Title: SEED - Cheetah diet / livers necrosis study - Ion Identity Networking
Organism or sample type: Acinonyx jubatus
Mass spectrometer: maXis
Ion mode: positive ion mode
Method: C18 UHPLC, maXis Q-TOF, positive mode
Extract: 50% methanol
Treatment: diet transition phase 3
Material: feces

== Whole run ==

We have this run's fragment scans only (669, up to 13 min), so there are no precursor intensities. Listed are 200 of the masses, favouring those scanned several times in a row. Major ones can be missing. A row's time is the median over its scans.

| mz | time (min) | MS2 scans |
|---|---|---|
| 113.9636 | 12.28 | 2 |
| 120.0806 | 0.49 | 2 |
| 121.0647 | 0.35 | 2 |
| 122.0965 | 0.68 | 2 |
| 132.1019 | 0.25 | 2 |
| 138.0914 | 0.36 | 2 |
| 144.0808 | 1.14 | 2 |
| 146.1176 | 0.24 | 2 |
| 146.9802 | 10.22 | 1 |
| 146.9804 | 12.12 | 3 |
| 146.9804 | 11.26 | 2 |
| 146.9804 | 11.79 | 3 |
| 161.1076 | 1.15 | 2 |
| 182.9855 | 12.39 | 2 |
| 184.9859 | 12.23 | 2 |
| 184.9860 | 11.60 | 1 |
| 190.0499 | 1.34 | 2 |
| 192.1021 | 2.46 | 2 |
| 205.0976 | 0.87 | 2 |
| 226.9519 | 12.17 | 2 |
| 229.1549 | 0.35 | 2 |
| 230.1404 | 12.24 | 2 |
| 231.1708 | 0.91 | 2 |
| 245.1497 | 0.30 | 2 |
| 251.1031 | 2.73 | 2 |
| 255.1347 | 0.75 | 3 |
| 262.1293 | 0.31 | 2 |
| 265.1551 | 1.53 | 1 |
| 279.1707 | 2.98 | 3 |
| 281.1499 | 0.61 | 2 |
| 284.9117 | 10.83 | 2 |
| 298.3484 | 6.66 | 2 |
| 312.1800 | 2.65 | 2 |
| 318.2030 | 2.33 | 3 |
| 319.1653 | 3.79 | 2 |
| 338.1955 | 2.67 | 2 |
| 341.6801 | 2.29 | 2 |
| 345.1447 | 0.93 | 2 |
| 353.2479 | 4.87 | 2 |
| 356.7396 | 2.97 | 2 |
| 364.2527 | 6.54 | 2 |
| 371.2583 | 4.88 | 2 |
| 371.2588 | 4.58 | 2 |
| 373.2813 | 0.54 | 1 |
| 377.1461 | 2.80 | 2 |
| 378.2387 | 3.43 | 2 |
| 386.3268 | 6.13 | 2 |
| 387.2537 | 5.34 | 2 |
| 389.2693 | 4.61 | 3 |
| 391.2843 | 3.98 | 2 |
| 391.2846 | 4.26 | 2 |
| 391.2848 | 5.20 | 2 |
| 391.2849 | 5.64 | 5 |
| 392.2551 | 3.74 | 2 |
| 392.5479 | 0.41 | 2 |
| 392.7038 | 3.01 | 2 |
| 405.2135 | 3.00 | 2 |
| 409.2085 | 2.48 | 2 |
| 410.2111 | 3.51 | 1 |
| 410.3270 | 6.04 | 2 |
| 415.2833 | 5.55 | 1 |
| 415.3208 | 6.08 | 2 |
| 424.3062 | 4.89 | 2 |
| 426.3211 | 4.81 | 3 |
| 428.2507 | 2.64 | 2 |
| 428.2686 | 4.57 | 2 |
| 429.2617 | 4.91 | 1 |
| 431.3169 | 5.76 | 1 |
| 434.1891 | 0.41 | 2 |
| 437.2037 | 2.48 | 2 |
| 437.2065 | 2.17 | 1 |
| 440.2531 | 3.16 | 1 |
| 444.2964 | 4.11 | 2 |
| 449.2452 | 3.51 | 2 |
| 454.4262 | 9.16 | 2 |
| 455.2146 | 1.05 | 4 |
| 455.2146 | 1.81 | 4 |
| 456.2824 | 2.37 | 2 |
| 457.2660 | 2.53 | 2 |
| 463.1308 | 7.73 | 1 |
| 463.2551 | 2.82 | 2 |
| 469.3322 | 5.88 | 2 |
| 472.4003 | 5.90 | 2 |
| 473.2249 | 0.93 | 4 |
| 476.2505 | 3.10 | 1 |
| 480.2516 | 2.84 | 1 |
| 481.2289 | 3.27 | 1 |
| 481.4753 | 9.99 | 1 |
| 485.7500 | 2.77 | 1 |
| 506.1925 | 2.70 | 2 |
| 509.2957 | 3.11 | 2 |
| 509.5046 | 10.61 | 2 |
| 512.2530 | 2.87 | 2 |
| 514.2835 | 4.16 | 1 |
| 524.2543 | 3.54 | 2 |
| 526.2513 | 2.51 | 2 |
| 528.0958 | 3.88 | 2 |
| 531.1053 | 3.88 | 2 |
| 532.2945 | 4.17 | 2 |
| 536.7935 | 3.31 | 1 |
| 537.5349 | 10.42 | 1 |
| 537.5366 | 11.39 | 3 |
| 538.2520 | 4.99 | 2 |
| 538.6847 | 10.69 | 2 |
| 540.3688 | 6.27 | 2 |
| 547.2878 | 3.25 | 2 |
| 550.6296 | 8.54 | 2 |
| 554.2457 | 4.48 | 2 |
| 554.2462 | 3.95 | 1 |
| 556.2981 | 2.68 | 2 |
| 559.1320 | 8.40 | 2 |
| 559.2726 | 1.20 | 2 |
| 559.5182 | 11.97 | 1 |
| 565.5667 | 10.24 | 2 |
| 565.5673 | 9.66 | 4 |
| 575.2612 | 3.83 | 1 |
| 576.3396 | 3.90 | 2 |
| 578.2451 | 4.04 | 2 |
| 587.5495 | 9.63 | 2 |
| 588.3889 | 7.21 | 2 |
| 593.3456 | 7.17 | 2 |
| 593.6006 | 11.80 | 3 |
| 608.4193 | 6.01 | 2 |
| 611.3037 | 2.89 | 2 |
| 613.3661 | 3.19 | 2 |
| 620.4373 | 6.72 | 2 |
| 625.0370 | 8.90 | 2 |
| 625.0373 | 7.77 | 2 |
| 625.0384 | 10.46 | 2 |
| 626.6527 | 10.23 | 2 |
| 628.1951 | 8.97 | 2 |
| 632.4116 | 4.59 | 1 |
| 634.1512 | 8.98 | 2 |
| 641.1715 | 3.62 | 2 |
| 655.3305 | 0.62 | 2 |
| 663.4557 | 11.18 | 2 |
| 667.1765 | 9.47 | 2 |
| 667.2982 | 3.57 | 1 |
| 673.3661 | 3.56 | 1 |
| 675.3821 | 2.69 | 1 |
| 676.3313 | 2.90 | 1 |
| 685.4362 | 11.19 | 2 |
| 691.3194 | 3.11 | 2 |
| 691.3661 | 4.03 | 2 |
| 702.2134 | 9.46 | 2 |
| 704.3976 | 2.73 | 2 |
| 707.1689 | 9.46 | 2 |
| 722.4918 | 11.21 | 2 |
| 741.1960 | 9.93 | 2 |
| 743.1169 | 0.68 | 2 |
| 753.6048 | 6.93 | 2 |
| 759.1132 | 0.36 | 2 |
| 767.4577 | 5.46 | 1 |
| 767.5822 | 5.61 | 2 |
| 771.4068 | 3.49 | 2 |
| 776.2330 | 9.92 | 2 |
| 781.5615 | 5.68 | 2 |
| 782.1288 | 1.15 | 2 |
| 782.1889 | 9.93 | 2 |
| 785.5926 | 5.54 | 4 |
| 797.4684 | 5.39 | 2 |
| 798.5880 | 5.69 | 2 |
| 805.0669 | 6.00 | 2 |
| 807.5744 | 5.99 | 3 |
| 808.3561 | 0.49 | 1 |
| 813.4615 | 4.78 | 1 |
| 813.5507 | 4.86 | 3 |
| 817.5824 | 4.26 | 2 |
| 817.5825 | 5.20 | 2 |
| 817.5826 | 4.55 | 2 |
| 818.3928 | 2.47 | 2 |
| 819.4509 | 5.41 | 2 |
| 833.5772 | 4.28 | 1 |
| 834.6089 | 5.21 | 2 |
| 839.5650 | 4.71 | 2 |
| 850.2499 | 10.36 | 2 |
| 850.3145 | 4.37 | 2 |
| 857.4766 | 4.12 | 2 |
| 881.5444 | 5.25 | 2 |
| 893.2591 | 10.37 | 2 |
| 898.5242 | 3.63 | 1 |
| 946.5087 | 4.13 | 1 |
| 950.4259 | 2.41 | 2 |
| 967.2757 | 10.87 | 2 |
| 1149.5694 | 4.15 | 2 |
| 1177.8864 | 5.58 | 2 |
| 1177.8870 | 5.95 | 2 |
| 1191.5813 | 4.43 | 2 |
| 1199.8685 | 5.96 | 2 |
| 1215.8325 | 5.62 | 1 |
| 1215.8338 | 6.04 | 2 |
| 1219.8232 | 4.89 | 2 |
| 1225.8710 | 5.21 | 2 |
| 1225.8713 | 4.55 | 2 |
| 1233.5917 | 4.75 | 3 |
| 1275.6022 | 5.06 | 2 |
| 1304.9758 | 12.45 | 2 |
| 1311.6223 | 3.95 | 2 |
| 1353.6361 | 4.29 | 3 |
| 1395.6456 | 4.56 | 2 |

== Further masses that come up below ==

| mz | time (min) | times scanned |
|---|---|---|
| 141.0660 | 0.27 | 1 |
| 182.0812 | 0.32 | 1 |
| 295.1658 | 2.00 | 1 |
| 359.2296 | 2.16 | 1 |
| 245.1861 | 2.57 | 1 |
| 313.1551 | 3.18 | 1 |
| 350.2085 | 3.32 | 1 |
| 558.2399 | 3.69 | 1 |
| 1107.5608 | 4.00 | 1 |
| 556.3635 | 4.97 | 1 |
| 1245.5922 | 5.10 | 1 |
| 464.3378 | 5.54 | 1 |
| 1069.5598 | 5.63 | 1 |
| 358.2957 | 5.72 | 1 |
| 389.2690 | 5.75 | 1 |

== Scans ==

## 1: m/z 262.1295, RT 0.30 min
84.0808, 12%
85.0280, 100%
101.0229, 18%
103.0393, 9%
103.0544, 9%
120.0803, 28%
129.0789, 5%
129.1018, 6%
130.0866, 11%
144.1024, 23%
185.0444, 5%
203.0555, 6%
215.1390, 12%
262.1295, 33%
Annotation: Fragments are those of a acylcarnitine. Mass fits CAR 4:1;O2, C11H19NO6, as [M+H]+. The places of the oxygens and of any double bond are not determined.
Peak formulas, by exact mass: 84.0808 C5H10N+; 85.0280 C4H5O2+; 101.0229 C4H5O3+; 103.0393 C4H7O3+; 103.0544 C8H7+; 120.0803 C8H10N+; 130.0866 C6H12NO2+; 144.1024 C7H14NO2+; 185.0444 C8H9O5+; 203.0555 C8H11O6+ (C3H9N lost); 262.1295 C11H20NO6+ precursor

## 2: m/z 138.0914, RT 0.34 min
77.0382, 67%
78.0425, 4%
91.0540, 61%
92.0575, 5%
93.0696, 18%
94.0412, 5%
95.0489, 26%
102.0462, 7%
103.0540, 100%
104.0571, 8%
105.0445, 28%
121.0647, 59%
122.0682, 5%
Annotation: C8H11NO, seen as [M+H]+. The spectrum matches Tyramine, NCCc1ccc(O)cc1 (MSI level 2). Ambiguous: m-Tyramine (NCCc1cccc(O)c1) fits too.
Peak formulas, by exact mass: 77.0382 C6H5+ (C2H7NO lost); 91.0540 C7H7+ (CH5NO lost); 93.0696 C7H9+ (CH3NO lost); 95.0489 C6H7O+ (C2H5N lost); 103.0540 C8H7+ (H2O + NH3 lost); 121.0647 C8H9O+ (NH3 lost)

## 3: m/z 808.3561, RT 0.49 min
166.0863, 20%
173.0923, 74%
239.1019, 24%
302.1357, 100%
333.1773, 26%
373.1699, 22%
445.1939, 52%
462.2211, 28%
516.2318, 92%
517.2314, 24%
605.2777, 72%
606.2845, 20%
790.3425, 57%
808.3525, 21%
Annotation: Tentatively CC(=O)NC1C(O)OC(CO)C(O)C1OC(C)C(=O)NC(C)C(=O)NC(CCC(=O)NC(CCCC(N)C(=O)O)C(=O)NC(C)C(=O)NC(C)C(=O)O)C(=O)O or a related isomer (C32H53N7O17, [M+H]+). Likely class: Polypeptides.
Peak formulas, by exact mass: 166.0863 C9H12NO2+; 173.0923 C7H13N2O3+; 239.1019 C11H15N2O4+; 333.1773 C13H25N4O6+; 445.1939 C18H29N4O9+; 517.2314 C27H35NO9+•; 605.2777 C24H41N6O12+; 606.2845 C21H44N5O15+; 808.3525 C32H54N7O17+ precursor

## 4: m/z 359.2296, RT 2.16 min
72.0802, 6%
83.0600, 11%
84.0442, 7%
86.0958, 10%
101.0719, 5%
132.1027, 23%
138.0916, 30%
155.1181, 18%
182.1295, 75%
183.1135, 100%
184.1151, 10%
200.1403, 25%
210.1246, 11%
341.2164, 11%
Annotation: Tentatively Gln-Val-Leu, CC(C)CC(NC(=O)C(NC(=O)C(N)CCC(N)=O)C(C)C)C(=O)O or a related isomer (C16H30N4O5, [M+H]+).
Peak formulas, by exact mass: 72.0802 C4H10N+; 83.0600 C4H7N2+; 84.0442 C4H6NO+; 86.0958 C5H12N+; 101.0719 C4H9N2O+; 132.1027 C6H14NO2+; 138.0916 C8H12NO+; 155.1181 C8H15N2O+; 182.1295 C9H16N3O+; 183.1135 C9H15N2O2+; 200.1403 C9H18N3O2+; 210.1246 C10H16N3O2+
Possible structures for C16H30N4O5 [M+H]+ (probability): 0.37 Gln-Val-Leu, CC(C)CC(NC(=O)C(NC(=O)C(N)CCC(N)=O)C(C)C)C(=O)O; 0.11 Gln-Val-Ile, CCC(C)C(NC(=O)C(NC(=O)C(N)CCC(N)=O)C(C)C)C(=O)O; 0.52 other

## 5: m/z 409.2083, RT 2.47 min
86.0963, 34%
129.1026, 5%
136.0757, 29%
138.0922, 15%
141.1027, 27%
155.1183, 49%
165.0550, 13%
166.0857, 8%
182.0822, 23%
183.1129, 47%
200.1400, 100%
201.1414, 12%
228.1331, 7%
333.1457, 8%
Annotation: Tentatively Asn-Leu-Tyr, CC(C)CC(NC(=O)C(N)CC(N)=O)C(=O)NC(Cc1ccc(O)cc1)C(=O)O or a related isomer (C19H28N4O6, [M+H]+).
Peak formulas, by exact mass: 86.0963 C5H12N+; 129.1026 C6H13N2O+; 136.0757 C8H10NO+; 138.0922 C8H12NO+; 141.1027 C7H13N2O+; 155.1183 C8H15N2O+; 165.0550 C9H9O3+; 166.0857 C9H12NO2+; 182.0822 C9H12NO3+; 183.1129 C9H15N2O2+; 200.1400 C9H18N3O2+; 333.1457 C17H21N2O5+ (C2H8N2O lost)
Possible structures for C19H28N4O6 [M+H]+ (probability): 0.42 Asn-Leu-Tyr, CC(C)CC(NC(=O)C(N)CC(N)=O)C(=O)NC(Cc1ccc(O)cc1)C(=O)O; 0.10 Asn-Ile-Tyr, CCC(C)C(NC(=O)C(N)CC(N)=O)C(=O)NC(Cc1ccc(O)cc1)C(=O)O; 0.48 other

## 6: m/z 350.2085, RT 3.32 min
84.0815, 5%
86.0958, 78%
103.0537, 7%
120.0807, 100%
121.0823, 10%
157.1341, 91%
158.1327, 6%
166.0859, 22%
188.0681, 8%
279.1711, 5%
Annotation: Tentatively Ile-Ala-Phe, CCC(C)C(N)C(=O)NC(C)C(=O)NC(Cc1ccccc1)C(=O)O or a related isomer (C18H27N3O4, [M+H]+). Likely class: Polypeptides.
Peak formulas, by exact mass: 84.0815 C5H10N+; 86.0958 C5H12N+; 103.0537 C8H7+; 120.0807 C8H10N+; 157.1341 C8H17N2O+; 166.0859 C9H12NO2+; 279.1711 C15H23N2O3+ (C3H5NO lost)

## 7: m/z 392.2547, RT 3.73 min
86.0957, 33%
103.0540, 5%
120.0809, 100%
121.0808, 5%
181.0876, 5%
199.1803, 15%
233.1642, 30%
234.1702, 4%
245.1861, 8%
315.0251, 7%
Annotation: Tentatively Phe-Leu-Ile, CCC(C)C(NC(=O)C(CC(C)C)NC(=O)C(N)Cc1ccccc1)C(=O)O or a related isomer (C21H33N3O4, [M+H]+).
Peak formulas, by exact mass: 86.0957 C5H12N+; 103.0540 C8H7+; 120.0809 C8H10N+; 199.1803 C11H23N2O+; 233.1642 C14H21N2O+; 245.1861 C12H25N2O3+

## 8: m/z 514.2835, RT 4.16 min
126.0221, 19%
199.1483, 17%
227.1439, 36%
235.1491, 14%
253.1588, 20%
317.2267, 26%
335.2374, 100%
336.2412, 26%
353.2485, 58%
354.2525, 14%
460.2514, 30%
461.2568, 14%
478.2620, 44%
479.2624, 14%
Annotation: [M+H]+ of C26H43NO7S, probably 7-oxo-taurodeoxycholate, CC(CCC(=O)NCCS(=O)(=O)O)C1CCC2C3C(=O)CC4CC(O)CCC4(C)C3CC(O)C12C.
Peak formulas, by exact mass: 126.0221 C2H8NO3S+; 199.1483 C15H19+; 227.1439 C16H19O+; 235.1491 C18H19+; 253.1588 C18H21O+; 317.2267 C24H29+; 335.2374 C24H31O+; 353.2485 C24H33O2+; 460.2514 C26H38NO4S+ (3 H2O lost); 478.2620 C26H40NO5S+ (2 H2O lost)
Possible structures for C26H43NO7S [M+H]+ (probability): 0.70 7-oxo-taurodeoxycholate, CC(CCC(=O)NCCS(=O)(=O)O)C1CCC2C3C(=O)CC4CC(O)CCC4(C)C3CC(O)C12C; 0.30 other

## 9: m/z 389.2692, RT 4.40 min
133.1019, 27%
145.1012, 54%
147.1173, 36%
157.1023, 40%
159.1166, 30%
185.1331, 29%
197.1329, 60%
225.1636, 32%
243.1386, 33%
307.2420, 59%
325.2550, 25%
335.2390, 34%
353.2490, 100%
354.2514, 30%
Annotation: 3-alpha-7-beta-12-keto, C24H38O5, [M+H-H2O]+, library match (level 2). SMILES CC(CCC(=O)O)C1CCC2C3C(O)CC4CC(O)CCC4(C)C3CC(=O)C12C Isomers are not excluded.
Peak formulas, by exact mass: 133.1019 C10H13+; 145.1012 C11H13+; 147.1173 C11H15+; 159.1166 C12H15+; 185.1331 C14H17+; 197.1329 C15H17+; 225.1636 C17H21+; 243.1386 C16H19O2+; 307.2420 C23H31+; 353.2490 C24H33O2+ (2 H2O lost)

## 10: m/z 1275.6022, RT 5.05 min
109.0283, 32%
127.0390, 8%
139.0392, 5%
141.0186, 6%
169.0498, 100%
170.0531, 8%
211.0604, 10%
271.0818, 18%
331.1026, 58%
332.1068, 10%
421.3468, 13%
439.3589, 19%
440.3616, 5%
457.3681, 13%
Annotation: [M+H]+ of C61H94O28; probably Soyasaponin Af, CC(=O)OCC1OC(OC2C(O)COC(OC3C(O)C(C)(C)CC4C5=CCC6C7(C)CCC(OC8OC(C(=O)O)C(O)C(O)C8OC8OC(CO)C(O)C(O)C8O)C(C)(CO)C7CCC6(C)C5(C)CCC43C)C2O)C(OC(C)=O)C(OC(C)=O)C1OC(C)=O or a near isomer.
Peak formulas, by exact mass: 109.0283 C6H5O2+; 127.0390 C6H7O3+; 139.0392 C7H7O3+; 141.0186 C6H5O4+; 169.0498 C8H9O4+; 211.0604 C10H11O5+; 271.0818 C12H15O7+; 331.1026 C14H19O9+; 421.3468 C30H45O+; 439.3589 C30H47O2+; 457.3681 C30H49O3+

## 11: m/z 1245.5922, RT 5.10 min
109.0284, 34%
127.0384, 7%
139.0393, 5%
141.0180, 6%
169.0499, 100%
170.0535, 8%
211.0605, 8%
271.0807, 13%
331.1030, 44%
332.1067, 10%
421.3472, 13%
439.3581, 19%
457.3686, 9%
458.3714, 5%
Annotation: Tentatively Soyasaponin Ah, CC(=O)OCC1OC(OC2C(O)COC(OC3C(O)C(C)(C)CC4C5=CCC6C7(C)CCC(OC8OC(C(=O)O)C(O)C(O)C8OC8OCC(O)C(O)C8O)C(C)(CO)C7CCC6(C)C5(C)CCC43C)C2O)C(OC(C)=O)C(OC(C)=O)C1OC(C)=O or a related isomer (C60H92O27, [M+H]+).
Peak formulas, by exact mass: 109.0284 C6H5O2+; 127.0384 C6H7O3+; 139.0393 C7H7O3+; 141.0180 C6H5O4+; 169.0499 C8H9O4+; 211.0605 C10H11O5+; 271.0807 C12H15O7+; 331.1030 C14H19O9+; 421.3472 C30H45O+; 439.3581 C30H47O2+; 457.3686 C30H49O3+

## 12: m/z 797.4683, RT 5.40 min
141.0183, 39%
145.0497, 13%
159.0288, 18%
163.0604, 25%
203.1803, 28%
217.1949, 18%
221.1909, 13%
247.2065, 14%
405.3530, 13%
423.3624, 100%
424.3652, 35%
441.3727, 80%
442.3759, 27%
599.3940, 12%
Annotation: Tentatively Soyasaponin III, CC1(C)CC(O)C2(C)CCC3(C)C(=CCC4C5(C)CCC(OC6OC(C(=O)O)C(O)C(O)C6OC6OC(CO)C(O)C(O)C6O)C(C)(CO)C5CCC43C)C2C1 or a related isomer (C42H68O14, [M+H]+).
Peak formulas, by exact mass: 141.0183 C6H5O4+; 145.0497 C6H9O4+; 159.0288 C6H7O5+; 163.0604 C6H11O5+; 203.1803 C15H23+; 217.1949 C16H25+; 221.1909 C15H25O+; 247.2065 C17H27O+; 405.3530 C30H45+; 423.3624 C30H47O+; 441.3727 C30H49O2+; 599.3940 C36H55O7+

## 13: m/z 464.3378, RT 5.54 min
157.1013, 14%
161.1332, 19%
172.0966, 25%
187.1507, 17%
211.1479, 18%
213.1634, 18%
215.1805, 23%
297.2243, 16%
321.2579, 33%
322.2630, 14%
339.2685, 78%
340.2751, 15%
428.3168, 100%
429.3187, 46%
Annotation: Ala-DCA, CC(NC(=O)CCC(C)C1CCC2C3CCC4CC(O)CCC4(C)C3CC(O)C12C)C(=O)O or a close isomer (C27H45NO5, [M+H]+).
Peak formulas, by exact mass: 157.1013 C12H13+; 161.1332 C12H17+; 172.0966 C8H14NO3+; 211.1479 C16H19+; 213.1634 C16H21+; 215.1805 C16H23+; 321.2579 C24H33+; 339.2685 C24H35O+; 340.2751 C24H36O+•; 428.3168 C27H42NO3+ (2 H2O lost)
Possible structures for C27H45NO5 [M+H]+ (probability): 0.16 Ala-DCA, CC(NC(=O)CCC(C)C1CCC2C3CCC4CC(O)CCC4(C)C3CC(O)C12C)C(=O)O; 0.04 CC(CCC(=O)N(C)CC(=O)O)C1CCC2C3C(O)CC4CCCCC4(C)C3CC(O)C12C; 0.03 CC(CCC(=O)N(C)CC(=O)O)C1CCC2C3CCC4CC(O)CCC4(C)C3CC(O)C12C; 0.77 other

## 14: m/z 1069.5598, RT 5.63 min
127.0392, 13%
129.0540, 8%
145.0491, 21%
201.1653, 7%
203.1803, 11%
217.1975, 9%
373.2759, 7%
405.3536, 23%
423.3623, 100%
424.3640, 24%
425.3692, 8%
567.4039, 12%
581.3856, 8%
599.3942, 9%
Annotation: [M+H]+ of C54H84O21; probably Soyasaponin bg, CC1=C(O)C(=O)CC(OC2CC(C)(C)CC3C4=CCC5C6(C)CCC(OC7OC(C(=O)O)C(O)C(O)C7OC7OC(CO)C(O)C(O)C7OC7OC(C)C(O)C(O)C7O)C(C)(CO)C6CCC5(C)C4(C)CCC23C)O1 or a near isomer.
Peak formulas, by exact mass: 127.0392 C6H7O3+; 129.0540 C6H9O3+; 145.0491 C6H9O4+; 203.1803 C15H23+; 423.3623 C30H47O+; 599.3942 C36H55O7+

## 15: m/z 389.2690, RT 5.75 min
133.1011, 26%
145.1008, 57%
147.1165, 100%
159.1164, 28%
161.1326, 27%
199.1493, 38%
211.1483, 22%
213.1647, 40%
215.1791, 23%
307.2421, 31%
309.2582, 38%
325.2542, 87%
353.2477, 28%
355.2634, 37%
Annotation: [M+H]+ of C24H36O4; best candidate, uncertain: 3,12-Diketocholanic acid, CC(CCC(=O)O)C1CCC2C3CCC4CC(=O)CCC4(C)C3CC(=O)C12C.
Peak formulas, by exact mass: 133.1011 C10H13+; 145.1008 C11H13+; 147.1165 C11H15+; 159.1164 C12H15+; 161.1326 C12H17+; 211.1483 C16H19+; 213.1647 C16H21+; 215.1791 C16H23+; 307.2421 C23H31+; 309.2582 C23H33+ (CH4O4 lost); 353.2477 C24H33O2+ (2 H2O lost)
Possible structures for C24H36O4 [M+H]+ (probability): 0.67 3,12-Diketocholanic acid, CC(CCC(=O)O)C1CCC2C3CCC4CC(=O)CCC4(C)C3CC(=O)C12C; 0.03 7,12-Dioxo-5beta-cholan-24-oic acid, CC(CCC(=O)O)C1CCC2C3C(=O)CC4CCCCC4(C)C3CC(=O)C12C; 0.30 other

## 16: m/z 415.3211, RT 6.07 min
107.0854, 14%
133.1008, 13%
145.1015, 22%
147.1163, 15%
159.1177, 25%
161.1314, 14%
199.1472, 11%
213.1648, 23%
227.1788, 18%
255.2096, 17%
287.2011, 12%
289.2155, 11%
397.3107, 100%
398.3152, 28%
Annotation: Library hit: trihydroxycholestanoic acid; C27H46O5; [M+H-2H2O]+; CC(CCCC(C)C1CCC2C3C(O)CC4CC(O)CCC4(C)C3CC(O)C12C)C(=O)O.
Peak formulas, by exact mass: 107.0854 C8H11+; 133.1008 C10H13+; 145.1015 C11H13+; 147.1163 C11H15+; 159.1177 C12H15+; 213.1648 C16H21+; 227.1788 C17H23+; 287.2011 C19H27O2+; 289.2155 C19H29O2+; 397.3107 C27H41O2+ (H2O lost)

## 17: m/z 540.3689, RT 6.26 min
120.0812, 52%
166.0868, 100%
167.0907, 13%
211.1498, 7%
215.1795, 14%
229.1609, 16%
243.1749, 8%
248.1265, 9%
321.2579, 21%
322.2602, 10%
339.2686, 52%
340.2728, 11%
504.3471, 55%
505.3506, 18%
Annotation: Neutral formula C33H49NO5 ([M+H]+); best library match Phe-DCA, SMILES C(=O)(O)C(Cc1ccccc1)NC(=O)CCC(C)C1CCC2C3CCC4CC(O)CCC4(C)C3CC(O)C12C. The spectrum does not separate it from Phenylalanine conjugated chenodeoxycholic acid (CC(CCC(=O)NC(Cc1ccccc1)C(=O)O)C1CCC2C3C(O)CC4CC(O)CCC4(C)C3CCC12C).
Peak formulas, by exact mass: 120.0812 C8H10N+; 166.0868 C9H12NO2+; 215.1795 C16H23+; 243.1749 C17H23O+; 321.2579 C24H33+; 339.2686 C24H35O+; 504.3471 C33H46NO3+ (2 H2O lost)

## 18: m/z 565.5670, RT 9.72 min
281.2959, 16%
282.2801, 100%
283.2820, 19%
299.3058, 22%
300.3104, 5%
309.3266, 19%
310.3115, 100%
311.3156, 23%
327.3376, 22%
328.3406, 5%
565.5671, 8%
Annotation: [M+H]+ of C36H72N2O2; probably N-[2-(hexadecanoylamino)ethyl]octadecanamide, CCCCCCCCCCCCCCCCCC(=O)NCCNC(=O)CCCCCCCCCCCCCCC or a near isomer. Likely class: Fatty Acyls.
Peak formulas, by exact mass: 281.2959 C18H37N2+; 282.2801 C18H36NO+; 299.3058 C18H39N2O+; 309.3266 C20H41N2+; 310.3115 C20H40NO+; 327.3376 C20H43N2O+; 565.5671 C36H73N2O2+ precursor

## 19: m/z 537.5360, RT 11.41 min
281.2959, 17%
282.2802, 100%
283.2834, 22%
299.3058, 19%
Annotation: Tentatively N-[2-(hexadecanoylamino)ethyl]hexadecanamide, CCCCCCCCCCCCCCCC(=O)NCCNC(=O)CCCCCCCCCCCCCCC or a related isomer (C34H68N2O2, [M+H]+).
Peak formulas, by exact mass: 281.2959 C18H37N2+; 282.2802 C18H36NO+; 299.3058 C18H39N2O+

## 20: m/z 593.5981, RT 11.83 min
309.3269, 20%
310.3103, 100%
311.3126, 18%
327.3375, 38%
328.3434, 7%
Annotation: [M+H]+ of C38H76N2O2; probably CCCCCCCCCCCCCCCCCC(=O)NCCNC(=O)CCCCCCCCCCCCCCCCC or a near isomer.
Peak formulas, by exact mass: 309.3269 C20H41N2+; 310.3103 C20H40NO+; 327.3375 C20H43N2O+

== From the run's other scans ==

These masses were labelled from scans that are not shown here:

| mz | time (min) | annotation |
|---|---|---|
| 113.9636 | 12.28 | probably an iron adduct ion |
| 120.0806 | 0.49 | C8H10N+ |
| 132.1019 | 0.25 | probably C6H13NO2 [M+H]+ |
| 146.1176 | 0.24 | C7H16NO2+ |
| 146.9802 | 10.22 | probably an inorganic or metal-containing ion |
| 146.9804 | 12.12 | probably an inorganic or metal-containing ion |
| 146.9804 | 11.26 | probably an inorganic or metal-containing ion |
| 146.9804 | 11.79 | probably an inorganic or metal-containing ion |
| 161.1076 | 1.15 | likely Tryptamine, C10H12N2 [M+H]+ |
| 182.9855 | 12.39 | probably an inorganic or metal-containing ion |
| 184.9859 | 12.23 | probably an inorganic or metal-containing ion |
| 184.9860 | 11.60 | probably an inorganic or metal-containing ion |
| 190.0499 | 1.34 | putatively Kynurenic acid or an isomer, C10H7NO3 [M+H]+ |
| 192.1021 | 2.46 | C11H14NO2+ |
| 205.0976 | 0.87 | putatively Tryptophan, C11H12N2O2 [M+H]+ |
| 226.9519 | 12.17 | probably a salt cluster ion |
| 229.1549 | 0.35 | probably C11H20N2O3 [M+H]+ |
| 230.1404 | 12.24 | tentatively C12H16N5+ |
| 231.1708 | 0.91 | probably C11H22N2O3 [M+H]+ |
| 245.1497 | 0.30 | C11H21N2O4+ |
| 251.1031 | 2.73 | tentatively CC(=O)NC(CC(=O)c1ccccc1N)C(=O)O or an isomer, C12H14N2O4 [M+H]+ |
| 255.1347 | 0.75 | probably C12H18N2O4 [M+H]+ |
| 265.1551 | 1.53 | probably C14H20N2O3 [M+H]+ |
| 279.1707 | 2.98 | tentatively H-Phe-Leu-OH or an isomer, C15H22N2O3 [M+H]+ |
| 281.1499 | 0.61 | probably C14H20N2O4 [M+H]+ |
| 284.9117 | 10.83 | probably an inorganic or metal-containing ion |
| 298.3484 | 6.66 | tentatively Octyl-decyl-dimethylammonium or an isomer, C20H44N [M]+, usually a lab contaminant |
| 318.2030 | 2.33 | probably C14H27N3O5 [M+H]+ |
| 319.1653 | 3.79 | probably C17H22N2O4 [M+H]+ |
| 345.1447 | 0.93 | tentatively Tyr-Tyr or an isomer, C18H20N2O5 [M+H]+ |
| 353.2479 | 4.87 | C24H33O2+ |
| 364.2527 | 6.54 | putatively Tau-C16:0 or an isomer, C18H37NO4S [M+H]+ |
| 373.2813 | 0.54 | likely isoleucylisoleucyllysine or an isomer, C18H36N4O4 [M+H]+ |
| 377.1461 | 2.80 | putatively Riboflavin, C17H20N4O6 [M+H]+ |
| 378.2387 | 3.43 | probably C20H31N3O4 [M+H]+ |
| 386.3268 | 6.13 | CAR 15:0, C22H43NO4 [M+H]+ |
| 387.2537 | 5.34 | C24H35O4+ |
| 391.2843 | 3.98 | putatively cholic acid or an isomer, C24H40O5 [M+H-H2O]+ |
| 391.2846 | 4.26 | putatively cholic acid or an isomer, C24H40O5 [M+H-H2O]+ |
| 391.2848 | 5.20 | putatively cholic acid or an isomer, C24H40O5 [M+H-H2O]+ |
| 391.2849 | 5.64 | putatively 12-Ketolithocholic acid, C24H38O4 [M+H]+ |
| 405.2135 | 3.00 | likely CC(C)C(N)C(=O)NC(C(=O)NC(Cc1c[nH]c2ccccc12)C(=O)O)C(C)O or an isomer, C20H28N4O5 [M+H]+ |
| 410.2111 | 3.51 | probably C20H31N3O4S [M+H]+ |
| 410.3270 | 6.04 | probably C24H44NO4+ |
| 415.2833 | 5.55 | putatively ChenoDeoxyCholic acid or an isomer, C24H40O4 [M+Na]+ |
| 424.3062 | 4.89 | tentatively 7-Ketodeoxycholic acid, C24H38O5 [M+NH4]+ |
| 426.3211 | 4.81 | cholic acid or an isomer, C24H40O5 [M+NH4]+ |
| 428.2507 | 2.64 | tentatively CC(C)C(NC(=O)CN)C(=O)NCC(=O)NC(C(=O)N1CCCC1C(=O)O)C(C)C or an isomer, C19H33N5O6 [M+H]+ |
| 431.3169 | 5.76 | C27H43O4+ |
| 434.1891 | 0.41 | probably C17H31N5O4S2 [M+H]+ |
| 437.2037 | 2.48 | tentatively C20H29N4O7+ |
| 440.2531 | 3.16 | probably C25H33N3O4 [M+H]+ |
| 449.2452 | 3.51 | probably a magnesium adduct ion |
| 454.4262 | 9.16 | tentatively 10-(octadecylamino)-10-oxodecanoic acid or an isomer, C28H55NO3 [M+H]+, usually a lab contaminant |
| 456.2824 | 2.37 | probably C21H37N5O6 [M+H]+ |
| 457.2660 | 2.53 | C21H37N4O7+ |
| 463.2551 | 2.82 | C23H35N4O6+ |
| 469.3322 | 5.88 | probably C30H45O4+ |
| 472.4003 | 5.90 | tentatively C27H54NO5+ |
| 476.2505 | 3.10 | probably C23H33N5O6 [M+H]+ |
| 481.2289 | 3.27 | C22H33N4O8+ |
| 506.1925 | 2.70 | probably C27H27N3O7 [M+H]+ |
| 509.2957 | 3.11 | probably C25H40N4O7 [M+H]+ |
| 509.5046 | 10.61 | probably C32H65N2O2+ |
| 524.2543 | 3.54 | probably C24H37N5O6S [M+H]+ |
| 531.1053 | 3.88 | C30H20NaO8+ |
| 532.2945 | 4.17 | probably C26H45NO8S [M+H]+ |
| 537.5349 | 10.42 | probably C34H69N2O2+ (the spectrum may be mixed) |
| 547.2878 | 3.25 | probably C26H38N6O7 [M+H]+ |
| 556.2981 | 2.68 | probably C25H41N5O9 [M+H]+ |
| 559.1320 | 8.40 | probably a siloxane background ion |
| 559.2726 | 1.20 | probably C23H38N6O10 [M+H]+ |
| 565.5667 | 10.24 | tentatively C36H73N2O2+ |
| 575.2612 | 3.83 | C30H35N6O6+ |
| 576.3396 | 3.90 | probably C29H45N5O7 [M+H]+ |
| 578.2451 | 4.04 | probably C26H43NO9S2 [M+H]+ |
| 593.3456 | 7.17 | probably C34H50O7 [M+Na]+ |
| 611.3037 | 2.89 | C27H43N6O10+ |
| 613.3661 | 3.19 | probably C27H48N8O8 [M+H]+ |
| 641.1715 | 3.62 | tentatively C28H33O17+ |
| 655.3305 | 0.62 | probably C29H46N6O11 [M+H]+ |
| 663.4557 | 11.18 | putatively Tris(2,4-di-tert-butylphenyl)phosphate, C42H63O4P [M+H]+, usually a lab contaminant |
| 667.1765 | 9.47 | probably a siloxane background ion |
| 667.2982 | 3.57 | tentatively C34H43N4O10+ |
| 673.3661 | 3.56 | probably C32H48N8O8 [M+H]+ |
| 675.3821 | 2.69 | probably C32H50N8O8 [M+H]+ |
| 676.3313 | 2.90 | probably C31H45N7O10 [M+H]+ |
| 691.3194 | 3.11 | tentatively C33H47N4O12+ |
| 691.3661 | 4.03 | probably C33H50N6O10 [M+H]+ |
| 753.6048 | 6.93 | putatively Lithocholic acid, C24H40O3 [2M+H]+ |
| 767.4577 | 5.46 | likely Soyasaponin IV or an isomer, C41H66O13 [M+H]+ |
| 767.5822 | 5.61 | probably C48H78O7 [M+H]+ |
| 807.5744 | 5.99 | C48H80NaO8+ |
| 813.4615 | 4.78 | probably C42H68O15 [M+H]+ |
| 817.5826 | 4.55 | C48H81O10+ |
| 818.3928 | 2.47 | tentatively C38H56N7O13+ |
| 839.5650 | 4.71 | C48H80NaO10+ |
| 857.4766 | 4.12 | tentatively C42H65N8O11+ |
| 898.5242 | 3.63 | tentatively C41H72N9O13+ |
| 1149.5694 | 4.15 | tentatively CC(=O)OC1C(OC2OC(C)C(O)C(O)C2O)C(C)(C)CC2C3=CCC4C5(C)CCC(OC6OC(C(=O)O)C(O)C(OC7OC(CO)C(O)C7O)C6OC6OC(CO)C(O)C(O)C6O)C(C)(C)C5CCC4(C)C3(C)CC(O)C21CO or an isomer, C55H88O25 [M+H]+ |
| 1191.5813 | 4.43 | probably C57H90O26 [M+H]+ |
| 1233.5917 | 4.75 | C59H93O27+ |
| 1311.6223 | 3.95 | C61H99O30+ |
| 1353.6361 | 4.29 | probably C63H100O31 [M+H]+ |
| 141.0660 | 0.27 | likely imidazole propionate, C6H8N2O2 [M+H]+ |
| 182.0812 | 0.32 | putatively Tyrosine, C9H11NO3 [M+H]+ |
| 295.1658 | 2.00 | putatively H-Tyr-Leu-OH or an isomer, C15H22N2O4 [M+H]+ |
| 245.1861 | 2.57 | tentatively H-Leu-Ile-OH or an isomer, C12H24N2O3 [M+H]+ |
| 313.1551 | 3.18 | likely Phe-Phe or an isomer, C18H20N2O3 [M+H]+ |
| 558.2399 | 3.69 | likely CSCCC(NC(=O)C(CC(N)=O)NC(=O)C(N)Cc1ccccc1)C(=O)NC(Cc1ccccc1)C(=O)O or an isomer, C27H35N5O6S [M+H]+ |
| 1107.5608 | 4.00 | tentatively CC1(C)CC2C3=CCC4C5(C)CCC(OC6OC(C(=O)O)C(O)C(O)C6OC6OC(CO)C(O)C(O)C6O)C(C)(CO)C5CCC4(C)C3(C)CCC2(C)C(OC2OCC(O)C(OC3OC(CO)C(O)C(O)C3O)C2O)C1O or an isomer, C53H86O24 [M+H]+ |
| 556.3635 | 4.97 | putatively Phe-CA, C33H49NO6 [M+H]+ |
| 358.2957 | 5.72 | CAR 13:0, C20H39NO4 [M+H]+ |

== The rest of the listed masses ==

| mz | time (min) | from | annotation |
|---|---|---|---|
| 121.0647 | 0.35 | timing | probably [M+H-NH3]+ of the molecule that gives 138.0914 (putatively Tyramine or an isomer) |
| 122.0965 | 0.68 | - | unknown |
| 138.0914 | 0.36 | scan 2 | putatively Tyramine or an isomer, C8H11NO [M+H]+ |
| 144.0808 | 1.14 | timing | probably [M+H-NH3]+ of the molecule that gives 161.1076 (likely Tryptamine) |
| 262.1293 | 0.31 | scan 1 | CAR 4:1;O2, C11H19NO6 [M+H]+ |
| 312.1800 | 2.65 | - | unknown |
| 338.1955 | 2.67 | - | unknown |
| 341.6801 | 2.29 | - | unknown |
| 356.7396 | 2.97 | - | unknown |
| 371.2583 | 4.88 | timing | probably [M+H-2H2O]+ of the molecule that gives 424.3062 (tentatively 7-Ketodeoxycholic acid) |
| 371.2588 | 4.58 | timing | probably [M+H-2H2O]+ of the molecule that gives 389.2693 (putatively 3-alpha-7-beta-12-keto) |
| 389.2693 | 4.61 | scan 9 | putatively 3-alpha-7-beta-12-keto, C24H38O5 [M+H-H2O]+ |
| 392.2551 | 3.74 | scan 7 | tentatively Phe-Leu-Ile or an isomer, C21H33N3O4 [M+H]+ |
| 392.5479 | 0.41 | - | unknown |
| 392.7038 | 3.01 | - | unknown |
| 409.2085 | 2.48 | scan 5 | tentatively Asn-Leu-Tyr or an isomer, C19H28N4O6 [M+H]+ |
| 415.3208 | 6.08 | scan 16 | putatively trihydroxycholestanoic acid, C27H46O5 [M+H-2H2O]+ |
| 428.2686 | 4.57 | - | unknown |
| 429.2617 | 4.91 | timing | probably [M+Na]+ of the molecule that gives 424.3062 (tentatively 7-Ketodeoxycholic acid) |
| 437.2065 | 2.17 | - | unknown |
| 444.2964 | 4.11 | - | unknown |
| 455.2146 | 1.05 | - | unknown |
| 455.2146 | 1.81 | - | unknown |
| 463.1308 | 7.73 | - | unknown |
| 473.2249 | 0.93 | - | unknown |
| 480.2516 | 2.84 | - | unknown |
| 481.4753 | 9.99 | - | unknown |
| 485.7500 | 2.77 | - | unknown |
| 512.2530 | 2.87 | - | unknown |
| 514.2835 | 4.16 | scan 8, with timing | likely 7-oxo-taurodeoxycholate, C26H43NO7S [M+H]+, though it may just be [M+H-H2O]+ of the molecule that gives 532.2945 (C26H45NO8S) |
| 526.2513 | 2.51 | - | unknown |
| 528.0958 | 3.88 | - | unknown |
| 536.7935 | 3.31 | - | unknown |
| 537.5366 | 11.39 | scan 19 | tentatively N-[2-(hexadecanoylamino)ethyl]hexadecanamide or an isomer, C34H68N2O2 [M+H]+, usually a lab contaminant |
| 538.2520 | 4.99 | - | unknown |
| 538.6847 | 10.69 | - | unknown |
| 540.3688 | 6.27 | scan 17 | putatively Phe-DCA or an isomer, C33H49NO5 [M+H]+ |
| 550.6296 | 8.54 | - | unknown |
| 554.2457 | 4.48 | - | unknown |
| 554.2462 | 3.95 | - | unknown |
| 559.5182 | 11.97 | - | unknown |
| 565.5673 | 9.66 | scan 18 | likely N-[2-(hexadecanoylamino)ethyl]octadecanamide or an isomer, C36H72N2O2 [M+H]+, usually a lab contaminant |
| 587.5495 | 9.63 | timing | probably [M+Na]+ of the molecule that gives 565.5673 (likely N-[2-(hexadecanoylamino)ethyl]octadecanamide or an isomer), usually a lab contaminant |
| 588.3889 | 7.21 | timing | probably [M+NH4]+ of the molecule that gives 593.3456 (C34H50O7) |
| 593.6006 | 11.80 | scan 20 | likely CCCCCCCCCCCCCCCCCC(=O)NCCNC(=O)CCCCCCCCCCCCCCCCC or an isomer, C38H76N2O2 [M+H]+, usually a lab contaminant |
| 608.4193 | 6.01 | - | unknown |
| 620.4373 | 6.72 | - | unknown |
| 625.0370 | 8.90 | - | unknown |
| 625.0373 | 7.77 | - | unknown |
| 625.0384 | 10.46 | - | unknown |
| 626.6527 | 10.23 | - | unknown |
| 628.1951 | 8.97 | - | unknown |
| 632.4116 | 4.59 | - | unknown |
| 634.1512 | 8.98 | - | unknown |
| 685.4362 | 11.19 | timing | probably [M+Na]+ of the molecule that gives 663.4557 (putatively Tris(2,4-di-tert-butylphenyl)phosphate), usually a lab contaminant |
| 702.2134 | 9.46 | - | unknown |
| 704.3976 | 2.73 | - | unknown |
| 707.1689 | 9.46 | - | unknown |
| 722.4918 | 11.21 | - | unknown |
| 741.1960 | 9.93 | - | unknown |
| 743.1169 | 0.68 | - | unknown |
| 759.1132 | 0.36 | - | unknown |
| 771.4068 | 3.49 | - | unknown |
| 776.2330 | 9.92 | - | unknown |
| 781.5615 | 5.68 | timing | probably [2M+H]+ of the molecule that gives 391.2849 (putatively 12-Ketolithocholic acid) |
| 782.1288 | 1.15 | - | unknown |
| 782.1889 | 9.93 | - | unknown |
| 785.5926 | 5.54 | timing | probably [2M+H]+ of the molecule that gives 415.2833 (putatively ChenoDeoxyCholic acid or an isomer) |
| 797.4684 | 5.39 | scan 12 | tentatively Soyasaponin III or an isomer, C42H68O14 [M+H]+ |
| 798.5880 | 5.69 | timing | probably [2M+NH4]+ of the molecule that gives 391.2849 (putatively 12-Ketolithocholic acid) |
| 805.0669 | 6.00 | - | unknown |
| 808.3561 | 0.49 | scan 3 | tentatively CC(=O)NC1C(O)OC(CO)C(O)C1OC(C)C(=O)NC(C)C(=O)NC(CCC(=O)NC(CCCC(N)C(=O)O)C(=O)NC(C)C(=O)NC(C)C(=O)O)C(=O)O or an isomer, C32H53N7O17 [M+H]+ |
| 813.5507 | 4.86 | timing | probably [2M+H]+ of the molecule that gives 424.3062 (tentatively 7-Ketodeoxycholic acid) |
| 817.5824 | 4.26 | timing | probably [2M+H]+ of the molecule that gives 391.2846 (putatively cholic acid or an isomer) |
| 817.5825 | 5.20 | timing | probably [2M+H]+ of the molecule that gives 391.2848 (putatively cholic acid or an isomer) |
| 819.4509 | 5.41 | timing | probably [M+Na]+ of the molecule that gives 797.4684 (tentatively Soyasaponin III or an isomer) |
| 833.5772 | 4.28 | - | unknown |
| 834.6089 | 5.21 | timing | probably [2M+NH4]+ of the molecule that gives 391.2848 (putatively cholic acid or an isomer) |
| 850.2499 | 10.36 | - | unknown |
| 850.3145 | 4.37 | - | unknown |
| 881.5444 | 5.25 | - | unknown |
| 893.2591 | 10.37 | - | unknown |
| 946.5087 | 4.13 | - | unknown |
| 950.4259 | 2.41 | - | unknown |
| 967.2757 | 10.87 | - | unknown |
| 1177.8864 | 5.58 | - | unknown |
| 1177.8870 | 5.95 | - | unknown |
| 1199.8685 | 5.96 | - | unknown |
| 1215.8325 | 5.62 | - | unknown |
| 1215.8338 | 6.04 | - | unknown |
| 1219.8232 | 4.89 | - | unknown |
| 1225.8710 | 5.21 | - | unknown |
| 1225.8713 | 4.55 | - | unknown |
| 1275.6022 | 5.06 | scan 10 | likely Soyasaponin Af or an isomer, C61H94O28 [M+H]+ |
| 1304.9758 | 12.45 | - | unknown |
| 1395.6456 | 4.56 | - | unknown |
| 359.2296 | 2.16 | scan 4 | tentatively Gln-Val-Leu or an isomer, C16H30N4O5 [M+H]+ |
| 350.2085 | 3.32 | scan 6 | tentatively Ile-Ala-Phe or an isomer, C18H27N3O4 [M+H]+ |
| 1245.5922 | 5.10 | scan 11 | tentatively Soyasaponin Ah or an isomer, C60H92O27 [M+H]+ |
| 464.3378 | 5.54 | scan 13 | Ala-DCA or an isomer, C27H45NO5 [M+H]+ |
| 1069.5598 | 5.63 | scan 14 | likely Soyasaponin bg or an isomer, C54H84O21 [M+H]+ |
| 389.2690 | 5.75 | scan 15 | tentatively 3,12-Diketocholanic acid, C24H36O4 [M+H]+ |

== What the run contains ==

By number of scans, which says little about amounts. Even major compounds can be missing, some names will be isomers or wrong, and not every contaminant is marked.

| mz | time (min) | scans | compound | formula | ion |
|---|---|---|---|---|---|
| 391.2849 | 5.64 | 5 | putatively 12-Ketolithocholic acid | C24H38O4 | [M+H]+ |
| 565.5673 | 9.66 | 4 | likely N-[2-(hexadecanoylamino)ethyl]octadecanamide or an isomer, usually a lab contaminant | C36H72N2O2 | [M+H]+ |
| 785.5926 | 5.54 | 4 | putatively ChenoDeoxyCholic acid or an isomer | C24H40O4 | probably [2M+H]+ |
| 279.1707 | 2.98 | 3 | tentatively H-Phe-Leu-OH or an isomer | C15H22N2O3 | [M+H]+ |
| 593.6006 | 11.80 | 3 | likely CCCCCCCCCCCCCCCCCC(=O)NCCNC(=O)CCCCCCCCCCCCCCCCC or an isomer, usually a lab contaminant | C38H76N2O2 | [M+H]+ |
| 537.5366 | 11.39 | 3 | tentatively N-[2-(hexadecanoylamino)ethyl]hexadecanamide or an isomer, usually a lab contaminant | C34H68N2O2 | [M+H]+ |
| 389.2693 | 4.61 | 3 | putatively 3-alpha-7-beta-12-keto | C24H38O5 | [M+H-H2O]+ |
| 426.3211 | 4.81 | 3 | cholic acid or an isomer | C24H40O5 | [M+NH4]+ |
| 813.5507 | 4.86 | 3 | tentatively 7-Ketodeoxycholic acid | C24H38O5 | probably [2M+H]+ |
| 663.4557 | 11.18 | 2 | putatively Tris(2,4-di-tert-butylphenyl)phosphate, usually a lab contaminant | C42H63O4P | [M+H]+ |
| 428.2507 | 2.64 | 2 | tentatively CC(C)C(NC(=O)CN)C(=O)NCC(=O)NC(C(=O)N1CCCC1C(=O)O)C(C)C or an isomer | C19H33N5O6 | [M+H]+ |
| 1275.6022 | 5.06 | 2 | likely Soyasaponin Af or an isomer | C61H94O28 | [M+H]+ |
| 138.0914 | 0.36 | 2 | putatively Tyramine or an isomer | C8H11NO | [M+H]+ |
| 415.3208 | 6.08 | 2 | putatively trihydroxycholestanoic acid | C27H46O5 | [M+H-2H2O]+ |
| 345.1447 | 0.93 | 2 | tentatively Tyr-Tyr or an isomer | C18H20N2O5 | [M+H]+ |
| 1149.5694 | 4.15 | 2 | tentatively CC(=O)OC1C(OC2OC(C)C(O)C(O)C2O)C(C)(C)CC2C3=CCC4C5(C)CCC(OC6OC(C(=O)O)C(O)C(OC7OC(CO)C(O)C7O)C6OC6OC(CO)C(O)C(O)C6O)C(C)(C)C5CCC4(C)C3(C)CC(O)C21CO or an isomer | C55H88O25 | [M+H]+ |
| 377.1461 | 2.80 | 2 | putatively Riboflavin | C17H20N4O6 | [M+H]+ |
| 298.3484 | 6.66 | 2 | tentatively Octyl-decyl-dimethylammonium or an isomer, usually a lab contaminant | C20H44N | [M]+ |
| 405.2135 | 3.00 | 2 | likely CC(C)C(N)C(=O)NC(C(=O)NC(Cc1c[nH]c2ccccc12)C(=O)O)C(C)O or an isomer | C20H28N4O5 | [M+H]+ |
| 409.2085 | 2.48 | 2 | tentatively Asn-Leu-Tyr or an isomer | C19H28N4O6 | [M+H]+ |
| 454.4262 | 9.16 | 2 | tentatively 10-(octadecylamino)-10-oxodecanoic acid or an isomer, usually a lab contaminant | C28H55NO3 | [M+H]+ |
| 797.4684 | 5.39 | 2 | tentatively Soyasaponin III or an isomer | C42H68O14 | [M+H]+ |
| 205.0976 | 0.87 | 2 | putatively Tryptophan | C11H12N2O2 | [M+H]+ |
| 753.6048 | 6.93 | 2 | putatively Lithocholic acid | C24H40O3 | [2M+H]+ |
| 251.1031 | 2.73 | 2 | tentatively CC(=O)NC(CC(=O)c1ccccc1N)C(=O)O or an isomer | C12H14N2O4 | [M+H]+ |
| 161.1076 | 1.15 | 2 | likely Tryptamine | C10H12N2 | [M+H]+ |
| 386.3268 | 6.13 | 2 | CAR 15:0 | C22H43NO4 | [M+H]+ |
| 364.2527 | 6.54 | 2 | putatively Tau-C16:0 or an isomer | C18H37NO4S | [M+H]+ |
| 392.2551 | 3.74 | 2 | tentatively Phe-Leu-Ile or an isomer | C21H33N3O4 | [M+H]+ |
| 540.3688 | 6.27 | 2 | putatively Phe-DCA or an isomer | C33H49NO5 | [M+H]+ |
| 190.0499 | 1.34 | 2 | putatively Kynurenic acid or an isomer | C10H7NO3 | [M+H]+ |
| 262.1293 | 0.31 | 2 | CAR 4:1;O2 | C11H19NO6 | [M+H]+ |
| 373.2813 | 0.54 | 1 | likely isoleucylisoleucyllysine or an isomer | C18H36N4O4 | [M+H]+ |
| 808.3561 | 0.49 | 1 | tentatively CC(=O)NC1C(O)OC(CO)C(O)C1OC(C)C(=O)NC(C)C(=O)NC(CCC(=O)NC(CCCC(N)C(=O)O)C(=O)NC(C)C(=O)NC(C)C(=O)O)C(=O)O or an isomer | C32H53N7O17 | [M+H]+ |
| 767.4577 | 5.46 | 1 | likely Soyasaponin IV or an isomer | C41H66O13 | [M+H]+ |
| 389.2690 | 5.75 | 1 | tentatively 3,12-Diketocholanic acid | C24H36O4 | [M+H]+ |
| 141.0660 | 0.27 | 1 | likely imidazole propionate | C6H8N2O2 | [M+H]+ |
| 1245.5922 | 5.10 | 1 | tentatively Soyasaponin Ah or an isomer | C60H92O27 | [M+H]+ |
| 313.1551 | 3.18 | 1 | likely Phe-Phe or an isomer | C18H20N2O3 | [M+H]+ |
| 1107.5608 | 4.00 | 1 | tentatively CC1(C)CC2C3=CCC4C5(C)CCC(OC6OC(C(=O)O)C(O)C(O)C6OC6OC(CO)C(O)C(O)C6O)C(C)(CO)C5CCC4(C)C3(C)CCC2(C)C(OC2OCC(O)C(OC3OC(CO)C(O)C(O)C3O)C2O)C1O or an isomer | C53H86O24 | [M+H]+ |
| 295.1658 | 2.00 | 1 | putatively H-Tyr-Leu-OH or an isomer | C15H22N2O4 | [M+H]+ |
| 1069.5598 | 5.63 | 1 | likely Soyasaponin bg or an isomer | C54H84O21 | [M+H]+ |
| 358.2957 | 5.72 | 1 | CAR 13:0 | C20H39NO4 | [M+H]+ |
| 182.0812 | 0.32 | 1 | putatively Tyrosine | C9H11NO3 | [M+H]+ |
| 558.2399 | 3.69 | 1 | likely CSCCC(NC(=O)C(CC(N)=O)NC(=O)C(N)Cc1ccccc1)C(=O)NC(Cc1ccccc1)C(=O)O or an isomer | C27H35N5O6S | [M+H]+ |
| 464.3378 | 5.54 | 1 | Ala-DCA or an isomer | C27H45NO5 | [M+H]+ |
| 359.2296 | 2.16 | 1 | tentatively Gln-Val-Leu or an isomer | C16H30N4O5 | [M+H]+ |
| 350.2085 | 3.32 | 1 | tentatively Ile-Ala-Phe or an isomer | C18H27N3O4 | [M+H]+ |
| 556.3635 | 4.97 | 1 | putatively Phe-CA | C33H49NO6 | [M+H]+ |
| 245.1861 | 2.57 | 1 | tentatively H-Leu-Ile-OH or an isomer | C12H24N2O3 | [M+H]+ |